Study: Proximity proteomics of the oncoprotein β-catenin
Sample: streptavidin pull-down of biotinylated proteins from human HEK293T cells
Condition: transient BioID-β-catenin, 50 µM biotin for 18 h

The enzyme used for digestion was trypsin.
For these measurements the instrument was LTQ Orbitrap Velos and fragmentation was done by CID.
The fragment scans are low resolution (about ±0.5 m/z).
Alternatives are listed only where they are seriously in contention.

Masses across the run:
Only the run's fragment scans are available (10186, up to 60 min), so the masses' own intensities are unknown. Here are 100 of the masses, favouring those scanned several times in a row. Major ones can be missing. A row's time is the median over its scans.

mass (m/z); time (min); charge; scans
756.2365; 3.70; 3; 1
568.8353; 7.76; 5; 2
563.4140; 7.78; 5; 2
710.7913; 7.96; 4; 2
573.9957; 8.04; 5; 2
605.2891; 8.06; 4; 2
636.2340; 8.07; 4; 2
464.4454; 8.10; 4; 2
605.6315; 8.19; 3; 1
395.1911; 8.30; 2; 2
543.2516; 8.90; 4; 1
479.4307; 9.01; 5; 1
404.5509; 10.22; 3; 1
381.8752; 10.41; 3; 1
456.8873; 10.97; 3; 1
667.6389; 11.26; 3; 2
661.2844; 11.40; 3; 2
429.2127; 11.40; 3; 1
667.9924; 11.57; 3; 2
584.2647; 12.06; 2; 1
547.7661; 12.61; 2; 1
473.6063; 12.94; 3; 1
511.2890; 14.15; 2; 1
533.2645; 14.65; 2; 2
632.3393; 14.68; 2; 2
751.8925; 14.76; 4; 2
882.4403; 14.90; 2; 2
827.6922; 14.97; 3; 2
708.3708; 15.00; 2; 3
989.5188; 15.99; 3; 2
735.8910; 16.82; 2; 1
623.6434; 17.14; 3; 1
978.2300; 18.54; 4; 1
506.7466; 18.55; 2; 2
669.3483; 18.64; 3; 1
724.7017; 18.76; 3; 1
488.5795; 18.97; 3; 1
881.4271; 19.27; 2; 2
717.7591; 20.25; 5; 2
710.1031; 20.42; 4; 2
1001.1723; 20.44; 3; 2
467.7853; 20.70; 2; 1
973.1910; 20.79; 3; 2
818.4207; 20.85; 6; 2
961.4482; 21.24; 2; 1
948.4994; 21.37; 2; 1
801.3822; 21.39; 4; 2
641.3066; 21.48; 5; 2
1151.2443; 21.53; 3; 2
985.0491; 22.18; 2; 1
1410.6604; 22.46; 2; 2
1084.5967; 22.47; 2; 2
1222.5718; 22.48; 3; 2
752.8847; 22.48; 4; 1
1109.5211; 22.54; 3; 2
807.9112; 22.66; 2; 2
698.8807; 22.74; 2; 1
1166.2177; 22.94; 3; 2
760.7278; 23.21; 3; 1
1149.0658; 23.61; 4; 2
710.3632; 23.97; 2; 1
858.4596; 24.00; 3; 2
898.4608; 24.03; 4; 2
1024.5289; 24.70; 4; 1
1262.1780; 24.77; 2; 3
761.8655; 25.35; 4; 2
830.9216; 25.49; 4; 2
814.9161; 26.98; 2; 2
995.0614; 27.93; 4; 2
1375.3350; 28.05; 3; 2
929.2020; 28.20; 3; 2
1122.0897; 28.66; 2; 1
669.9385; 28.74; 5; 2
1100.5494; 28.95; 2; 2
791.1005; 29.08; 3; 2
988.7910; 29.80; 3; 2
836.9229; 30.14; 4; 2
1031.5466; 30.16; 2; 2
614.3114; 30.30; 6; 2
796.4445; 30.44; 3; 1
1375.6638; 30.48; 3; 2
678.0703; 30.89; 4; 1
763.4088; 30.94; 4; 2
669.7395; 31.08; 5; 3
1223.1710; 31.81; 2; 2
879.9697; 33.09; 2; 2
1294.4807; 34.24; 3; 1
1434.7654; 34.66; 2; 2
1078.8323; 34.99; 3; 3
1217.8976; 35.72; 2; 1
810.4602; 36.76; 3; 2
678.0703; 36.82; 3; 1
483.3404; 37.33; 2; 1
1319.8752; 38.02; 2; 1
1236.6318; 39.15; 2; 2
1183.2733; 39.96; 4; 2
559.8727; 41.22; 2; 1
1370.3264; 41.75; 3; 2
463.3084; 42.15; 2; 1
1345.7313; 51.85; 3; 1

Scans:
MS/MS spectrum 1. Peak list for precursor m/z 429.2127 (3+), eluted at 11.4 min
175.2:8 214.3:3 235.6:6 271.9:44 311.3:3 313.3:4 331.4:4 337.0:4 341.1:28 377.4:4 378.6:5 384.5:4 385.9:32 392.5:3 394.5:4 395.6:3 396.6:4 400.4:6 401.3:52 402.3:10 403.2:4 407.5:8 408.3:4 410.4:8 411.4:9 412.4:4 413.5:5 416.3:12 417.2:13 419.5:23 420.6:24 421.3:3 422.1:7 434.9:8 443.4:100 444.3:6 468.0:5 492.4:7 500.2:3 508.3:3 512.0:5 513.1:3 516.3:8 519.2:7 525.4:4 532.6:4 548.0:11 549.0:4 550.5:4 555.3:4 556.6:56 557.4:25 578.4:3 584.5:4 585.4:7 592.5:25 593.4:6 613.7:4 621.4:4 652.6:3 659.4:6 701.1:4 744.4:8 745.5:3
Candidates: {"RRNDLDDPER": "98%"}
From: Splicing factor 3B subunit 3 (SF3B3, Q15393)
Fragment annotation: y1 at 175.2; y3 at 401.3; y4 at 516.3; y6 at 744.4; b2 at 313.3; b4²⁺ at 271.9; b6²⁺ at 385.9; b7²⁺ at 443.4; b9²⁺ at 556.6; y3+i at 402.3; y6+i at 745.5

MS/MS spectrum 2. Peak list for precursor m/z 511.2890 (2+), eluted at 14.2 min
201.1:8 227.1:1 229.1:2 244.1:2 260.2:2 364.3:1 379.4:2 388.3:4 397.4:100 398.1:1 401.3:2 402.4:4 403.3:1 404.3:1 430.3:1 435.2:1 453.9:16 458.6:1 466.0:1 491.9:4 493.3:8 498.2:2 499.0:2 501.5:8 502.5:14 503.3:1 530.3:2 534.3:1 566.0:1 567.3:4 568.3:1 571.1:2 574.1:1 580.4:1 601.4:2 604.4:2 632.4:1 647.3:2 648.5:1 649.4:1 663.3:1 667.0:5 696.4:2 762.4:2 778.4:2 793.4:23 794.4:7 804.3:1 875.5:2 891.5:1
Candidates: {"DLPEHAVLK": "99%"}
From: Heterogeneous nuclear ribonucleoprotein U (HNRNPU, Q00839)
Fragment annotation: y5 at 567.3; y6 at 696.4; y7 at 793.4; y7²⁺ at 397.4; y8²⁺ at 453.9; b2 at 229.1; b8 at 875.5; y7-H2O²⁺ at 388.3; a2 at 201.1; p-H2O²⁺ at 502.5; y5+i at 568.3; y7+i at 794.4

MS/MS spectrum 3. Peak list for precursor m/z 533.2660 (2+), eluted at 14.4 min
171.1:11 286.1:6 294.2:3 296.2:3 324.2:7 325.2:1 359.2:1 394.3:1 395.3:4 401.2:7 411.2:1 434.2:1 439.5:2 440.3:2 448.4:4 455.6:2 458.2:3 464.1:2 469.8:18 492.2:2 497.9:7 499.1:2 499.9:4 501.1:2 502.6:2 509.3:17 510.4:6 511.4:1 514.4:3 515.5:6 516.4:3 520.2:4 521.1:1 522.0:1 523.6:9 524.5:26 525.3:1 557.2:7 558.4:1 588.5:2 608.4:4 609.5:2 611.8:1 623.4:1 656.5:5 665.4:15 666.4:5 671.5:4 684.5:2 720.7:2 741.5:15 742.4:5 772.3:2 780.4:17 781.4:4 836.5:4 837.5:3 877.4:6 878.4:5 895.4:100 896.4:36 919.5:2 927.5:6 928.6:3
Candidates: {"AVDDGVNTFK": "99%"}
From: T-complex protein 1 subunit theta (CCT8, P50990)
Fragment annotation: y2 at 294.2; y3 at 395.3; y4 at 509.3; y5 at 608.4; y6 at 665.4; y7 at 780.4; y8 at 895.4; y8²⁺ at 448.4; y9²⁺ at 497.9; b2 at 171.1; b3 at 286.1; b4 at 401.2; b5 at 458.2; b6 at 557.2; b9 at 919.5; y8-H2O at 877.4; p-H2O²⁺ at 524.5; y4+i at 510.4; b6+i at 558.4; y5+i at 609.5; y6+i at 666.4; y7+i at 781.4; y8+i at 896.4

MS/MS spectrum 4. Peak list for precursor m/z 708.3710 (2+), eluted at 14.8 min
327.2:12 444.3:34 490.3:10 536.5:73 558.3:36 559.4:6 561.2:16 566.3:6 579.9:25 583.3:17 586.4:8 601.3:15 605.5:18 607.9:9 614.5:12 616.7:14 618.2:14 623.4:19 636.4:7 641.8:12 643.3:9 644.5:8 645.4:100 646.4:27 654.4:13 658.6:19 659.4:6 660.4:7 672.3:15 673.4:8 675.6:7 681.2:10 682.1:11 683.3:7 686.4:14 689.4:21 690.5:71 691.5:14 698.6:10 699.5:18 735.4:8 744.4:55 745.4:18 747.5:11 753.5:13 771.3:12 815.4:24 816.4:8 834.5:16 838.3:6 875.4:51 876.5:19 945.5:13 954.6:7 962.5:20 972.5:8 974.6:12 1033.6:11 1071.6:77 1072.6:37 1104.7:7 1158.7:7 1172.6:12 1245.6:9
Candidates: {"VASSPVMVSNPATR": "99%"}
From: Host cell factor 1 (HCFC1, P51610)
Fragment annotation: y4 at 444.3; y5 at 558.3; y6 at 645.4; y7 at 744.4; y8 at 875.4; y9 at 974.6; y10 at 1071.6; y10²⁺ at 536.5; y11 at 1158.7; y11²⁺ at 579.9; y12 at 1245.6; y12²⁺ at 623.4; b7 at 672.3; b8 at 771.3; b10 at 972.5; b4-H2O at 327.2; b7-H2O at 654.4; b8-H2O at 753.5; b10-H2O at 954.6; p-H2O²⁺ at 699.5; y5+i at 559.4; y6+i at 646.4; b7+i at 673.4; y7+i at 745.4; y8+i at 876.5; y10+i at 1072.6

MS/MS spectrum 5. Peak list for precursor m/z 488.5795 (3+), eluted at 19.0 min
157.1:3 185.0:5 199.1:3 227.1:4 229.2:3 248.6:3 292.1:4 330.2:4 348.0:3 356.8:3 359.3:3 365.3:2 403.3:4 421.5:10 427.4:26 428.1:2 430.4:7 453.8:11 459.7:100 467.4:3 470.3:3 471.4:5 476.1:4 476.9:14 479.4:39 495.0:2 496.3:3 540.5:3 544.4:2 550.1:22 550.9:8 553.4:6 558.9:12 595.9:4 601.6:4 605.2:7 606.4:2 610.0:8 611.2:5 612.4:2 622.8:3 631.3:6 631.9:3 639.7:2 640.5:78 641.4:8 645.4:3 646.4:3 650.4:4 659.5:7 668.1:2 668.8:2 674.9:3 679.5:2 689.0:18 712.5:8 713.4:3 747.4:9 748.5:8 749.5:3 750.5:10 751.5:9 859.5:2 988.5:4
Candidates: {"SPYQEFTDHLVK": "99%"}
From: Small ribosomal subunit protein uS5 (RPS2, P15880)
Fragment annotation: y3 at 359.3; y4 at 496.3; y5 at 611.2; y6 at 712.5; y6²⁺ at 356.8; y7 at 859.5; y7²⁺ at 430.4; y8 at 988.5; y9²⁺ at 558.9; y10²⁺ at 640.5; y11²⁺ at 689.0; y11³⁺ at 459.7; b2 at 185.0; b3 at 348.0; b4 at 476.1; b5 at 605.2; b9²⁺ at 553.4; b10²⁺ at 610.0; b11²⁺ at 659.5; y2-NH3 at 229.2; y4-NH3 at 479.4; y11-H2O³⁺ at 453.8; a2 at 157.1; b7²⁺ or y10³⁺ at 427.4; y9-H2O²⁺ or y9-NH3²⁺ at 550.1; b5+i at 606.4; y5+i at 612.4; y6+i at 713.4

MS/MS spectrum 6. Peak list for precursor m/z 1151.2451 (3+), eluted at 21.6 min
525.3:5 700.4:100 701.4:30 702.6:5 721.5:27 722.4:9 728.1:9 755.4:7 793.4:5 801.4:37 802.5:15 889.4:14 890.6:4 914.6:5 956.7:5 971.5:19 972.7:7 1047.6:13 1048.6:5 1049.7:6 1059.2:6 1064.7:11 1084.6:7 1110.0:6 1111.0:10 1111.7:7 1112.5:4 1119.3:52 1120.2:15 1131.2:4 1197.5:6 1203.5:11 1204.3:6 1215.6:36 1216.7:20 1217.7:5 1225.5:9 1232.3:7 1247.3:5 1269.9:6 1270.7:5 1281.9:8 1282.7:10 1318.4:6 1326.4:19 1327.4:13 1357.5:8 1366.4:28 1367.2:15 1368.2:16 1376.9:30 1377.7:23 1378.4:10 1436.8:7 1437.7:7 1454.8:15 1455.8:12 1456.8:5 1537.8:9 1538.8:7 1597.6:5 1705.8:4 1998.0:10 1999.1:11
Candidates: {"GAMPPAPVPAGTPAPPGPATMMPDGTLGLTPPTTER": "90%"}
From: Non-POU domain-containing octamer-binding protein (NONO, Q15233)
Fragment annotation: y6 at 700.4; y7 at 801.4; y8 at 914.6; y9 at 971.5; y10 at 1084.6; y14 at 1454.8; y14²⁺ at 728.1; y15²⁺ at 793.4; y22²⁺ at 1119.3; y24²⁺ at 1203.5; y26²⁺ at 1281.9; y28²⁺ at 1366.4; b6 at 525.3; b8 at 721.5; b10 at 889.4; b12 at 1047.6; b14 at 1215.6; b22 at 1998.0; b28²⁺ at 1269.9; b29²⁺ at 1326.4; b30²⁺ at 1376.9; y14-H2O at 1436.8; y14-NH3 at 1437.7; y22-H2O²⁺ at 1110.0; b27-H2O²⁺ at 1232.3; y6+i at 701.4; b8+i at 722.4; y7+i at 802.5; y9+i at 972.7; b12+i at 1048.6; b14+i at 1216.7; y14+i at 1455.8; b22+i at 1999.1

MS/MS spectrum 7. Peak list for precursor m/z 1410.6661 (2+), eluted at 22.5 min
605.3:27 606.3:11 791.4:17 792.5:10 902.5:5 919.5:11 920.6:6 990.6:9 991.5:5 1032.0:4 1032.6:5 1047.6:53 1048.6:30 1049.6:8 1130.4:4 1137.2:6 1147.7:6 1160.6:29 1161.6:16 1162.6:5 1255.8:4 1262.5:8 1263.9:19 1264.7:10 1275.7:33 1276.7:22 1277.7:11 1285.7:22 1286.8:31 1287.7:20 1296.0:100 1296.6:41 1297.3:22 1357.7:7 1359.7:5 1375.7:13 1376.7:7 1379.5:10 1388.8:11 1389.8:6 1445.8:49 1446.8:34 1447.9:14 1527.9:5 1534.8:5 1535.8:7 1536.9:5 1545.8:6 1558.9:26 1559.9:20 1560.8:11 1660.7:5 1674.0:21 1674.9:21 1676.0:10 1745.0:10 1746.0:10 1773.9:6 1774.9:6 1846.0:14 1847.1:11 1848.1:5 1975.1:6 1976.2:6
Candidates: {"TEPM[+15.9949]AWNETADLGLDIGAQGEPLGYR": "98%"}
From: Catenin beta-1 (CTNNB1, P35222)
Fragment annotation: y5 at 605.3; y7 at 791.4; y8 at 919.5; y9 at 990.6; y10 at 1047.6; y11 at 1160.6; y12 at 1275.7; y13 at 1388.8; y14 at 1445.8; y15 at 1558.9; y16 at 1674.0; y17 at 1745.0; y18 at 1846.0; y19 at 1975.1; y24²⁺ at 1296.0; b10 at 1147.7; b11 at 1262.5; b12 at 1375.7; b14 at 1545.8; b15 at 1660.7; b16 at 1773.9; y8-NH3 at 902.5; y24-H2O²⁺ at 1286.8; b10-NH3 at 1130.4; b12-H2O at 1357.7; y5+i at 606.3; y7+i at 792.5; y8+i at 920.6; y9+i at 991.5; y10+i at 1048.6; y11+i at 1161.6; y12+i at 1276.7; b12+i at 1376.7; y13+i at 1389.8; y14+i at 1446.8; y15+i at 1559.9; y16+i at 1674.9; y17+i at 1746.0; b16+i at 1774.9; y18+i at 1847.1; y19+i at 1976.2

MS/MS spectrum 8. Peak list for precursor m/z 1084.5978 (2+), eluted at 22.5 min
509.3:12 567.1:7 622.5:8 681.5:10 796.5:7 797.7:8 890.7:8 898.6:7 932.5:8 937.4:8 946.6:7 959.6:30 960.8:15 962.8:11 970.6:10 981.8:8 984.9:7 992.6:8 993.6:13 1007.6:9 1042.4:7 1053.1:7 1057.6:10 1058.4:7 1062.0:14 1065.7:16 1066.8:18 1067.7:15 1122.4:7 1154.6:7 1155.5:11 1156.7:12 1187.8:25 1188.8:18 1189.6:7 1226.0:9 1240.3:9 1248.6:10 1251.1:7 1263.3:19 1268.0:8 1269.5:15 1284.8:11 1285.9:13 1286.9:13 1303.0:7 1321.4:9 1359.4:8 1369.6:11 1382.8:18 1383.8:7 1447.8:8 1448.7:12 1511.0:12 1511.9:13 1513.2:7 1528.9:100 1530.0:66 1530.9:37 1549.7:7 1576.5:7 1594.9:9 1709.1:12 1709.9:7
Candidates: {"LALQTIPEDLDLRDDSLLK": "90%"}
From: Poly(A) polymerase alpha (PAPOLA, P51003) (or a close relative)
Fragment annotation: y8 at 959.6; y10 at 1187.8; y11 at 1303.0; y13 at 1528.9; y17²⁺ at 992.6; b9 at 981.8; b14²⁺ at 797.7; b15 at 1709.1; b16²⁺ at 898.6; y9-NH3 at 1057.6; y11-H2O at 1284.8; y13-H2O at 1511.0; y13-NH3 at 1511.9; b5-H2O at 509.3; b6-H2O at 622.5; y8+i at 960.8; y10+i at 1188.8; y13+i at 1530.0; b15+i at 1709.9

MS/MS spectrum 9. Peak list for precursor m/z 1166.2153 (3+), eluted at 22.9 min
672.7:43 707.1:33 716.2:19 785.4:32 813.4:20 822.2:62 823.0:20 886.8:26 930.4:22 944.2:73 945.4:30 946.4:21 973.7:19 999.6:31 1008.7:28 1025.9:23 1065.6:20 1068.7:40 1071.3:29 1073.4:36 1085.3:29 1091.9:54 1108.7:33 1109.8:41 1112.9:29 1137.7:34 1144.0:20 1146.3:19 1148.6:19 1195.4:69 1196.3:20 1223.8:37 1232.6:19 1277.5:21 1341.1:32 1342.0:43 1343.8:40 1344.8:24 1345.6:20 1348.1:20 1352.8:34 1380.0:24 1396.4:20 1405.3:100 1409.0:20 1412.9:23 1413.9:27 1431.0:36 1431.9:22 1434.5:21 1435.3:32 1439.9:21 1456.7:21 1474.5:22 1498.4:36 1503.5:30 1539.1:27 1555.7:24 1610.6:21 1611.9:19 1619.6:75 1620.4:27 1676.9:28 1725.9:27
Candidates: {"[-17.0265]-QLPVAHRPSVFQSPDEDEEEDYEQWLEIK": "99%"}
From: SURP and G-patch domain-containing protein 1 (SUGP1, Q8IWZ8)
Fragment annotation: y8 at 1108.7; y9 at 1223.8; y10 at 1352.8; y13 at 1725.9; y24²⁺ at 1503.5; y25²⁺ at 1539.1; y27³⁺ at 1091.9; b7 at 785.4; b10 at 1068.7; b12 at 1343.8; b12²⁺ at 672.7; b13 at 1431.0; b13²⁺ at 716.2; b15²⁺ at 822.2; b16²⁺ at 886.8; b17²⁺ at 944.2; b18²⁺ at 1008.7; b19²⁺ at 1073.4; b20²⁺ at 1137.7; b21²⁺ at 1195.4; b23²⁺ at 1341.1; b24²⁺ at 1405.3; b25²⁺ at 1498.4; b27²⁺ at 1619.6; b13-H2O at 1412.9; b13-NH3 at 1413.9; b24-H2O²⁺ at 1396.4; b25³⁺ or b18-H2O²⁺ at 999.6; b12+i at 1344.8; b13+i at 1431.9

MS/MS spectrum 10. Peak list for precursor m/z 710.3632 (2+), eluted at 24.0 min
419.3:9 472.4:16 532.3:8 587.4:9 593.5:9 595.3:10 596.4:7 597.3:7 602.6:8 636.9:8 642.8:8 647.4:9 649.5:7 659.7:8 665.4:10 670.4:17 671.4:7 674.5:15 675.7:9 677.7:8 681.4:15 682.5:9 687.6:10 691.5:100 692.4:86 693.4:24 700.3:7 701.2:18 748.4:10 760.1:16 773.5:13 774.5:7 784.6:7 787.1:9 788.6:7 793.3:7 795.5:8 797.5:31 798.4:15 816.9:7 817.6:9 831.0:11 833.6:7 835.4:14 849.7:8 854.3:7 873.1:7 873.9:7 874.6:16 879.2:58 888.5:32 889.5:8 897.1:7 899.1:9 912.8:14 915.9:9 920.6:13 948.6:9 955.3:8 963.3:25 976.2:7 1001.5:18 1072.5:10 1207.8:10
Candidates: {"SFLALDWDPDLK": "90%"}
From: Ubiquitin carboxyl-terminal hydrolase 15 (USP15, Q9Y4E8)
Fragment annotation: y4 at 472.4; y5 at 587.4; y6 at 773.5; y7 at 888.5; y8 at 1001.5; y9 at 1072.5; y10²⁺ at 593.5; b4 at 419.3; b5 at 532.3; b6 at 647.4; b7 at 833.6; b8 at 948.6; y6+i at 774.5; y7+i at 889.5

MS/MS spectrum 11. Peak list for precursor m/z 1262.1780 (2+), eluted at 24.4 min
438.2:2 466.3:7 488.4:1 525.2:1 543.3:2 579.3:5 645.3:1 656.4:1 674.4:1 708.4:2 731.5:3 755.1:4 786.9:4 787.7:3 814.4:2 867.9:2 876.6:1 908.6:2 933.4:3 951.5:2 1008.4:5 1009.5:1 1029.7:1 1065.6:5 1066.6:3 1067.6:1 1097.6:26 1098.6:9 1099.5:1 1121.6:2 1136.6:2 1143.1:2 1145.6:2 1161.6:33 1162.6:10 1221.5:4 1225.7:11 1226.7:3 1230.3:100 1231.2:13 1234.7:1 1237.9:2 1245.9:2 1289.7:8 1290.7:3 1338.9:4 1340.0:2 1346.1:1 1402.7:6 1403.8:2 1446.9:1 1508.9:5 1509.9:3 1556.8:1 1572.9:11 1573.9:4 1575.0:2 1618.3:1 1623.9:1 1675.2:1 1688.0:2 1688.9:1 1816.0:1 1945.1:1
Candidates: {"[-17.0265]-QGALLLEQDGIIKPWM[+15.9949]GGEISLR": "98%"}
From: Bifunctional ligase/repressor BirA (birA, P06709, Escherichia coli), a common contaminant
Fragment annotation: y6 at 674.4; y7 at 731.5; y10 at 1161.6; y11 at 1289.7; y12 at 1402.7; y14 at 1572.9; y14²⁺ at 786.9; b5 at 466.3; b6 at 579.3; b7 at 708.4; b10 at 1008.4; b11 at 1121.6; b12 at 1234.7; b9-H2O at 933.4; b10+i at 1009.5; y10+i at 1162.6; y11+i at 1290.7; y12+i at 1403.8; y14+i at 1573.9

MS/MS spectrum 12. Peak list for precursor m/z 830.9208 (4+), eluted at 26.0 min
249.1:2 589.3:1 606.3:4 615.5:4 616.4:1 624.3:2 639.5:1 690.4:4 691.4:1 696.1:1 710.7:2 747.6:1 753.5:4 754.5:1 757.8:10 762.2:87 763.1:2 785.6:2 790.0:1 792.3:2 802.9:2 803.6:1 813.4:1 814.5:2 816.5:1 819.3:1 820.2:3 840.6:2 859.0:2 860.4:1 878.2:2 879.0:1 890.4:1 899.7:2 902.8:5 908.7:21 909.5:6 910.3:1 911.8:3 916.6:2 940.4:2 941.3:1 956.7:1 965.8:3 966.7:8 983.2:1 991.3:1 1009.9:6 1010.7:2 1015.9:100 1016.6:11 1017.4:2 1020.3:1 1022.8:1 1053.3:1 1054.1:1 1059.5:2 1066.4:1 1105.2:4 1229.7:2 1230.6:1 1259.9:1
Candidates: {"YLPELMAEKDSLDPSFTHAMQLLTAEIEK": "99%"}
From: KH domain-containing, RNA-binding, signal transduction-associated protein 1 (KHDRBS1, Q07666)
Fragment annotation: y6 at 690.4; y16²⁺ at 908.7; y16³⁺ at 606.3; y17²⁺ at 965.8; y23³⁺ at 859.0; y24³⁺ at 902.8; y25³⁺ at 940.4; b13²⁺ at 753.5; y27³⁺ or b27³⁺ at 1015.9; y6+i at 691.4

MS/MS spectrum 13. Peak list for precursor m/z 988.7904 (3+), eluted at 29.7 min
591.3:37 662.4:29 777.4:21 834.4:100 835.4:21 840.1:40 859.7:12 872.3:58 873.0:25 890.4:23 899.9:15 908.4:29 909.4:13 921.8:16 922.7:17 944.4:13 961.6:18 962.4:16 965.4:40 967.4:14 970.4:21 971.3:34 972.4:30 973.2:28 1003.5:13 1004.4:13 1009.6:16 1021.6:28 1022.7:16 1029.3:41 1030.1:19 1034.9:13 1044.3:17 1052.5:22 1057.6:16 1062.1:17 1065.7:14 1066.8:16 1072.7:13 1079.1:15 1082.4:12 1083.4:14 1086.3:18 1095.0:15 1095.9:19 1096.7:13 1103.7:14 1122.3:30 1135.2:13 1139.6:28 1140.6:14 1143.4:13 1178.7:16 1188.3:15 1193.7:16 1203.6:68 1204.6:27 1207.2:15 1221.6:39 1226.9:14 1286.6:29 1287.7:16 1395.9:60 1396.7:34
Candidates: {"YDQATDTILTVTENIFSSMGDAGEMVR": "99%"}
From: Talin-1 (TLN1, Q9Y490)
Fragment annotation: y5 at 591.3; y6 at 662.4; y7 at 777.4; y8 at 834.4; y9 at 965.4; y10 at 1052.5; y11 at 1139.6; y12 at 1286.6; y16²⁺ at 872.3; y17²⁺ at 921.8; y19²⁺ at 1029.3; b8 at 908.4; b9 at 1021.6; b11 at 1221.6; b15²⁺ at 840.1; b26²⁺ at 1395.9; b8-H2O at 890.4; b9-NH3 at 1004.4; b11-H2O at 1203.6; b22-H2O²⁺ at 1178.7; b23-H2O²⁺ at 1207.2; y22²⁺ or a11 at 1193.7; y8+i at 835.4; b8+i at 909.4; b9+i at 1022.7; y11+i at 1140.6; y12+i at 1287.7

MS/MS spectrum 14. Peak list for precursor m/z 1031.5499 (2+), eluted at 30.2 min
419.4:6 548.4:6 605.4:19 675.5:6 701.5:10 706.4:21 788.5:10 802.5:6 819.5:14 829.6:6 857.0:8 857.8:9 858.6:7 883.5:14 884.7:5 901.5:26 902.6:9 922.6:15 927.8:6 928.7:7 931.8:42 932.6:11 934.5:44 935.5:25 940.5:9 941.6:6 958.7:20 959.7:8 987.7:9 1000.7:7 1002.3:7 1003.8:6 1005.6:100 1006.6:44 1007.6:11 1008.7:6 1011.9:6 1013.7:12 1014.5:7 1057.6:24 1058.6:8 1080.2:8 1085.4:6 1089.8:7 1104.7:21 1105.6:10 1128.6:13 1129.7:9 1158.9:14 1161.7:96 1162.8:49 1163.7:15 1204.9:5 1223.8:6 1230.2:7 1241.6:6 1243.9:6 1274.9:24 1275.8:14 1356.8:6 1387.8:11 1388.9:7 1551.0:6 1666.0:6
Candidates: {"VTPVDYLLGVADLTGELMR": "99%"}
From: Translin-associated protein X (TSNAX, Q99598)
Fragment annotation: y3 at 419.4; y4 at 548.4; y5 at 605.4; y6 at 706.4; y7 at 819.5; y8 at 934.5; y9 at 1005.6; y10 at 1104.7; y11 at 1161.7; y12 at 1274.9; y13 at 1387.8; y14 at 1551.0; y15 at 1666.0; y17²⁺ at 931.8; b6 at 675.5; b7 at 788.5; b8 at 901.5; b9 at 958.7; b10 at 1057.6; b11 at 1128.6; b12 at 1243.9; b13 at 1356.8; y7-NH3 at 802.5; y17-H2O²⁺ at 922.6; b8-H2O at 883.5; b9-H2O at 940.5; b8-H2O+i at 884.7; b8+i at 902.6; y8+i at 935.5; b9+i at 959.7; y9+i at 1006.6; b10+i at 1058.6; y10+i at 1105.6; b11+i at 1129.7; y11+i at 1162.8; y12+i at 1275.8; y13+i at 1388.9

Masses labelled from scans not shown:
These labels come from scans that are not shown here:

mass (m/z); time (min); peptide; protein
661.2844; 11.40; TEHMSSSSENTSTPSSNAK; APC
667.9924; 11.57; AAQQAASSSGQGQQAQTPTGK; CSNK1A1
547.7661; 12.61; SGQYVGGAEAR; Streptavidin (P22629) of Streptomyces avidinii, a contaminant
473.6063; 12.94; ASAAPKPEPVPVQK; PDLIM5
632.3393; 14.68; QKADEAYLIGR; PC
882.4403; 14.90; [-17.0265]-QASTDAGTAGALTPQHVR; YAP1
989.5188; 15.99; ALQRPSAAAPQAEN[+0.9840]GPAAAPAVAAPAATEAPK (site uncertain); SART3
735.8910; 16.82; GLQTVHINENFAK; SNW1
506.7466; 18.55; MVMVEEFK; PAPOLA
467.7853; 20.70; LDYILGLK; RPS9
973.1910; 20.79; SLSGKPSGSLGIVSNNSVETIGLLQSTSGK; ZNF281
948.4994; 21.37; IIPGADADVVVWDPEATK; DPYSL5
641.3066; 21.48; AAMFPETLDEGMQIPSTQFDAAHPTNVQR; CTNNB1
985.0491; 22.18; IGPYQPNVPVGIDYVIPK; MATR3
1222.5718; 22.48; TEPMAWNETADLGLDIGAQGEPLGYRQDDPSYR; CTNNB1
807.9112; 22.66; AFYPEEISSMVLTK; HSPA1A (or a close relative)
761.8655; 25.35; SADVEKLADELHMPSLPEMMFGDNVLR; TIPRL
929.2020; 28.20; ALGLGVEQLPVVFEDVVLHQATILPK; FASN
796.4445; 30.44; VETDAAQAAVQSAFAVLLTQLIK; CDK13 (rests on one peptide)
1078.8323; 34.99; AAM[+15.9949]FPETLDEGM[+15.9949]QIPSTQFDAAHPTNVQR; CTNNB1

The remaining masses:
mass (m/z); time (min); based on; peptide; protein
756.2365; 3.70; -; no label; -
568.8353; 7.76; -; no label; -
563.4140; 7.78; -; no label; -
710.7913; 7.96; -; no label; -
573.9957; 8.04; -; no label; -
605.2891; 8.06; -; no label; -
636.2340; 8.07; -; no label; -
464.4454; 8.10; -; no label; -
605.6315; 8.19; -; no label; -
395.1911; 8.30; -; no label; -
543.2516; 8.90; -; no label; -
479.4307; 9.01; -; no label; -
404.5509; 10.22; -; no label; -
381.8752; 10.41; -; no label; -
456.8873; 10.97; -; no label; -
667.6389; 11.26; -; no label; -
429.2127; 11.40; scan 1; RRNDLDDPER; SF3B3
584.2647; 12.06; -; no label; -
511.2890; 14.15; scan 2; DLPEHAVLK; HNRNPU
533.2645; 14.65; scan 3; AVDDGVNTFK; CCT8
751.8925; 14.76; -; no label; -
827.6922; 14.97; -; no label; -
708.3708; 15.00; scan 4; VASSPVMVSNPATR; HCFC1
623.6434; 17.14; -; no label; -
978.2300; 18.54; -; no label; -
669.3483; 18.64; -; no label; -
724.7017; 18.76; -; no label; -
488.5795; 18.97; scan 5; SPYQEFTDHLVK; RPS2
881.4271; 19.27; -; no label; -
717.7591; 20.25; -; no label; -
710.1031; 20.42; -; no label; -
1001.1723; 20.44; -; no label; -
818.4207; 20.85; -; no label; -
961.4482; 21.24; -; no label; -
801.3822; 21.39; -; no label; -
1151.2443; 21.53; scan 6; GAMPPAPVPAGTPAPPGPATMMPDGTLGLTPPTTER; NONO
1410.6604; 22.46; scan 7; TEPM[+15.9949]AWNETADLGLDIGAQGEPLGYR; CTNNB1
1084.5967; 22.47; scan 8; LALQTIPEDLDLRDDSLLK; PAPOLA (or a close relative)
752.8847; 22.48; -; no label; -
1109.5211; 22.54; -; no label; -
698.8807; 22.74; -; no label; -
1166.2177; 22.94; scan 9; [-17.0265]-QLPVAHRPSVFQSPDEDEEEDYEQWLEIK; SUGP1
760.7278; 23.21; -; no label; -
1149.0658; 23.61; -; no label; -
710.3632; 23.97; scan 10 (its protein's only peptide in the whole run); SFLALDWDPDLK; USP15 (rests on one peptide)
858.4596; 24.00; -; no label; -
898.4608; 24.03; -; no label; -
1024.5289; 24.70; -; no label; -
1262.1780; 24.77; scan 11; [-17.0265]-QGALLLEQDGIIKPWM[+15.9949]GGEISLR; birA of Escherichia coli, a contaminant
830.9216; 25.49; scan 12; YLPELMAEKDSLDPSFTHAMQLLTAEIEK; KHDRBS1
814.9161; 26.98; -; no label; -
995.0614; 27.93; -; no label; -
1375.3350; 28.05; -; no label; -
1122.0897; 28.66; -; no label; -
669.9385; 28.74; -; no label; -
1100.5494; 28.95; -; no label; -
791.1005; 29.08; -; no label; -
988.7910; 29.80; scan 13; YDQATDTILTVTENIFSSMGDAGEMVR; TLN1
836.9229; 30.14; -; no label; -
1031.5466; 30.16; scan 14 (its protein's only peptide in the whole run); VTPVDYLLGVADLTGELMR; TSNAX (rests on one peptide)
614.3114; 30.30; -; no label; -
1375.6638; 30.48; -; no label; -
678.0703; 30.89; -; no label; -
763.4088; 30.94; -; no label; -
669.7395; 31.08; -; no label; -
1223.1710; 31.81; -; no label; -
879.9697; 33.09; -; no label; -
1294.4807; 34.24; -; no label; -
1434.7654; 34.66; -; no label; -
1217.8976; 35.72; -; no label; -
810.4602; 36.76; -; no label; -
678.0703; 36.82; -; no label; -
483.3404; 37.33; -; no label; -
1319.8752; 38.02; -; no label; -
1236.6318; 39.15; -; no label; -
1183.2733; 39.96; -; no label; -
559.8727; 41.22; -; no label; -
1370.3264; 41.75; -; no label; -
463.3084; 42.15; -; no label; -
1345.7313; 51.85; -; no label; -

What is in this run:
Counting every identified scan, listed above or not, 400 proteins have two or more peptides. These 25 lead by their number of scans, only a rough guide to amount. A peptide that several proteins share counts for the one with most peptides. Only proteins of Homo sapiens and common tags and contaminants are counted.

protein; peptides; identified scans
Bifunctional ligase/repressor BirA (birA, P06709, Escherichia coli), a common contaminant; 64; 569
Catenin beta-1 (CTNNB1, P35222); 95; 482
Fatty acid synthase (FASN, P49327); 97; 146
Pyruvate carboxylase, mitochondrial (PC, P11498); 44; 64
Filamin-A (FLNA, P21333); 45; 57
Heat shock 70 kDa protein 1A (HSPA1A, P0DMV8); 28; 44
Streptavidin (P22629, Streptomyces avidinii), a common contaminant; 9; 43
Splicing factor, proline- and glutamine-rich (SFPQ, P23246); 30; 40
Non-POU domain-containing octamer-binding protein (NONO, Q15233); 27; 39
T-complex protein 1 subunit theta (CCT8, P50990); 33; 38
Heat shock cognate 71 kDa protein (HSPA8, P11142); 20; 30
Heterogeneous nuclear ribonucleoprotein M (HNRNPM, P52272); 23; 26
Endoplasmic reticulum chaperone BiP (HSPA5, P11021); 22; 25
Double-strand break repair protein MRE11 (MRE11, P49959); 18; 25
Afadin (AFDN, P55196); 20; 22
Heterogeneous nuclear ribonucleoprotein K (HNRNPK, P61978); 17; 22
U2 snRNP-associated SURP motif-containing protein (U2SURP, O15042); 19; 21
Chromodomain-helicase-DNA-binding protein 4 (CHD4, Q14839); 16; 21
Host cell factor 1 (HCFC1, P51610); 16; 20
Src substrate cortactin (CTTN, Q14247); 18; 19
Splicing factor 3B subunit 1 (SF3B1, O75533); 17; 19
Serine/threonine-protein phosphatase 1 regulatory subunit 10 (PPP1R10, Q96QC0); 15; 19
Cleavage and polyadenylation specificity factor subunit 5 (NUDT21, O43809); 12; 18
Splicing factor 3B subunit 2 (SF3B2, Q13435); 16; 17
RNA-binding protein 26 (RBM26, Q5T8P6); 16; 17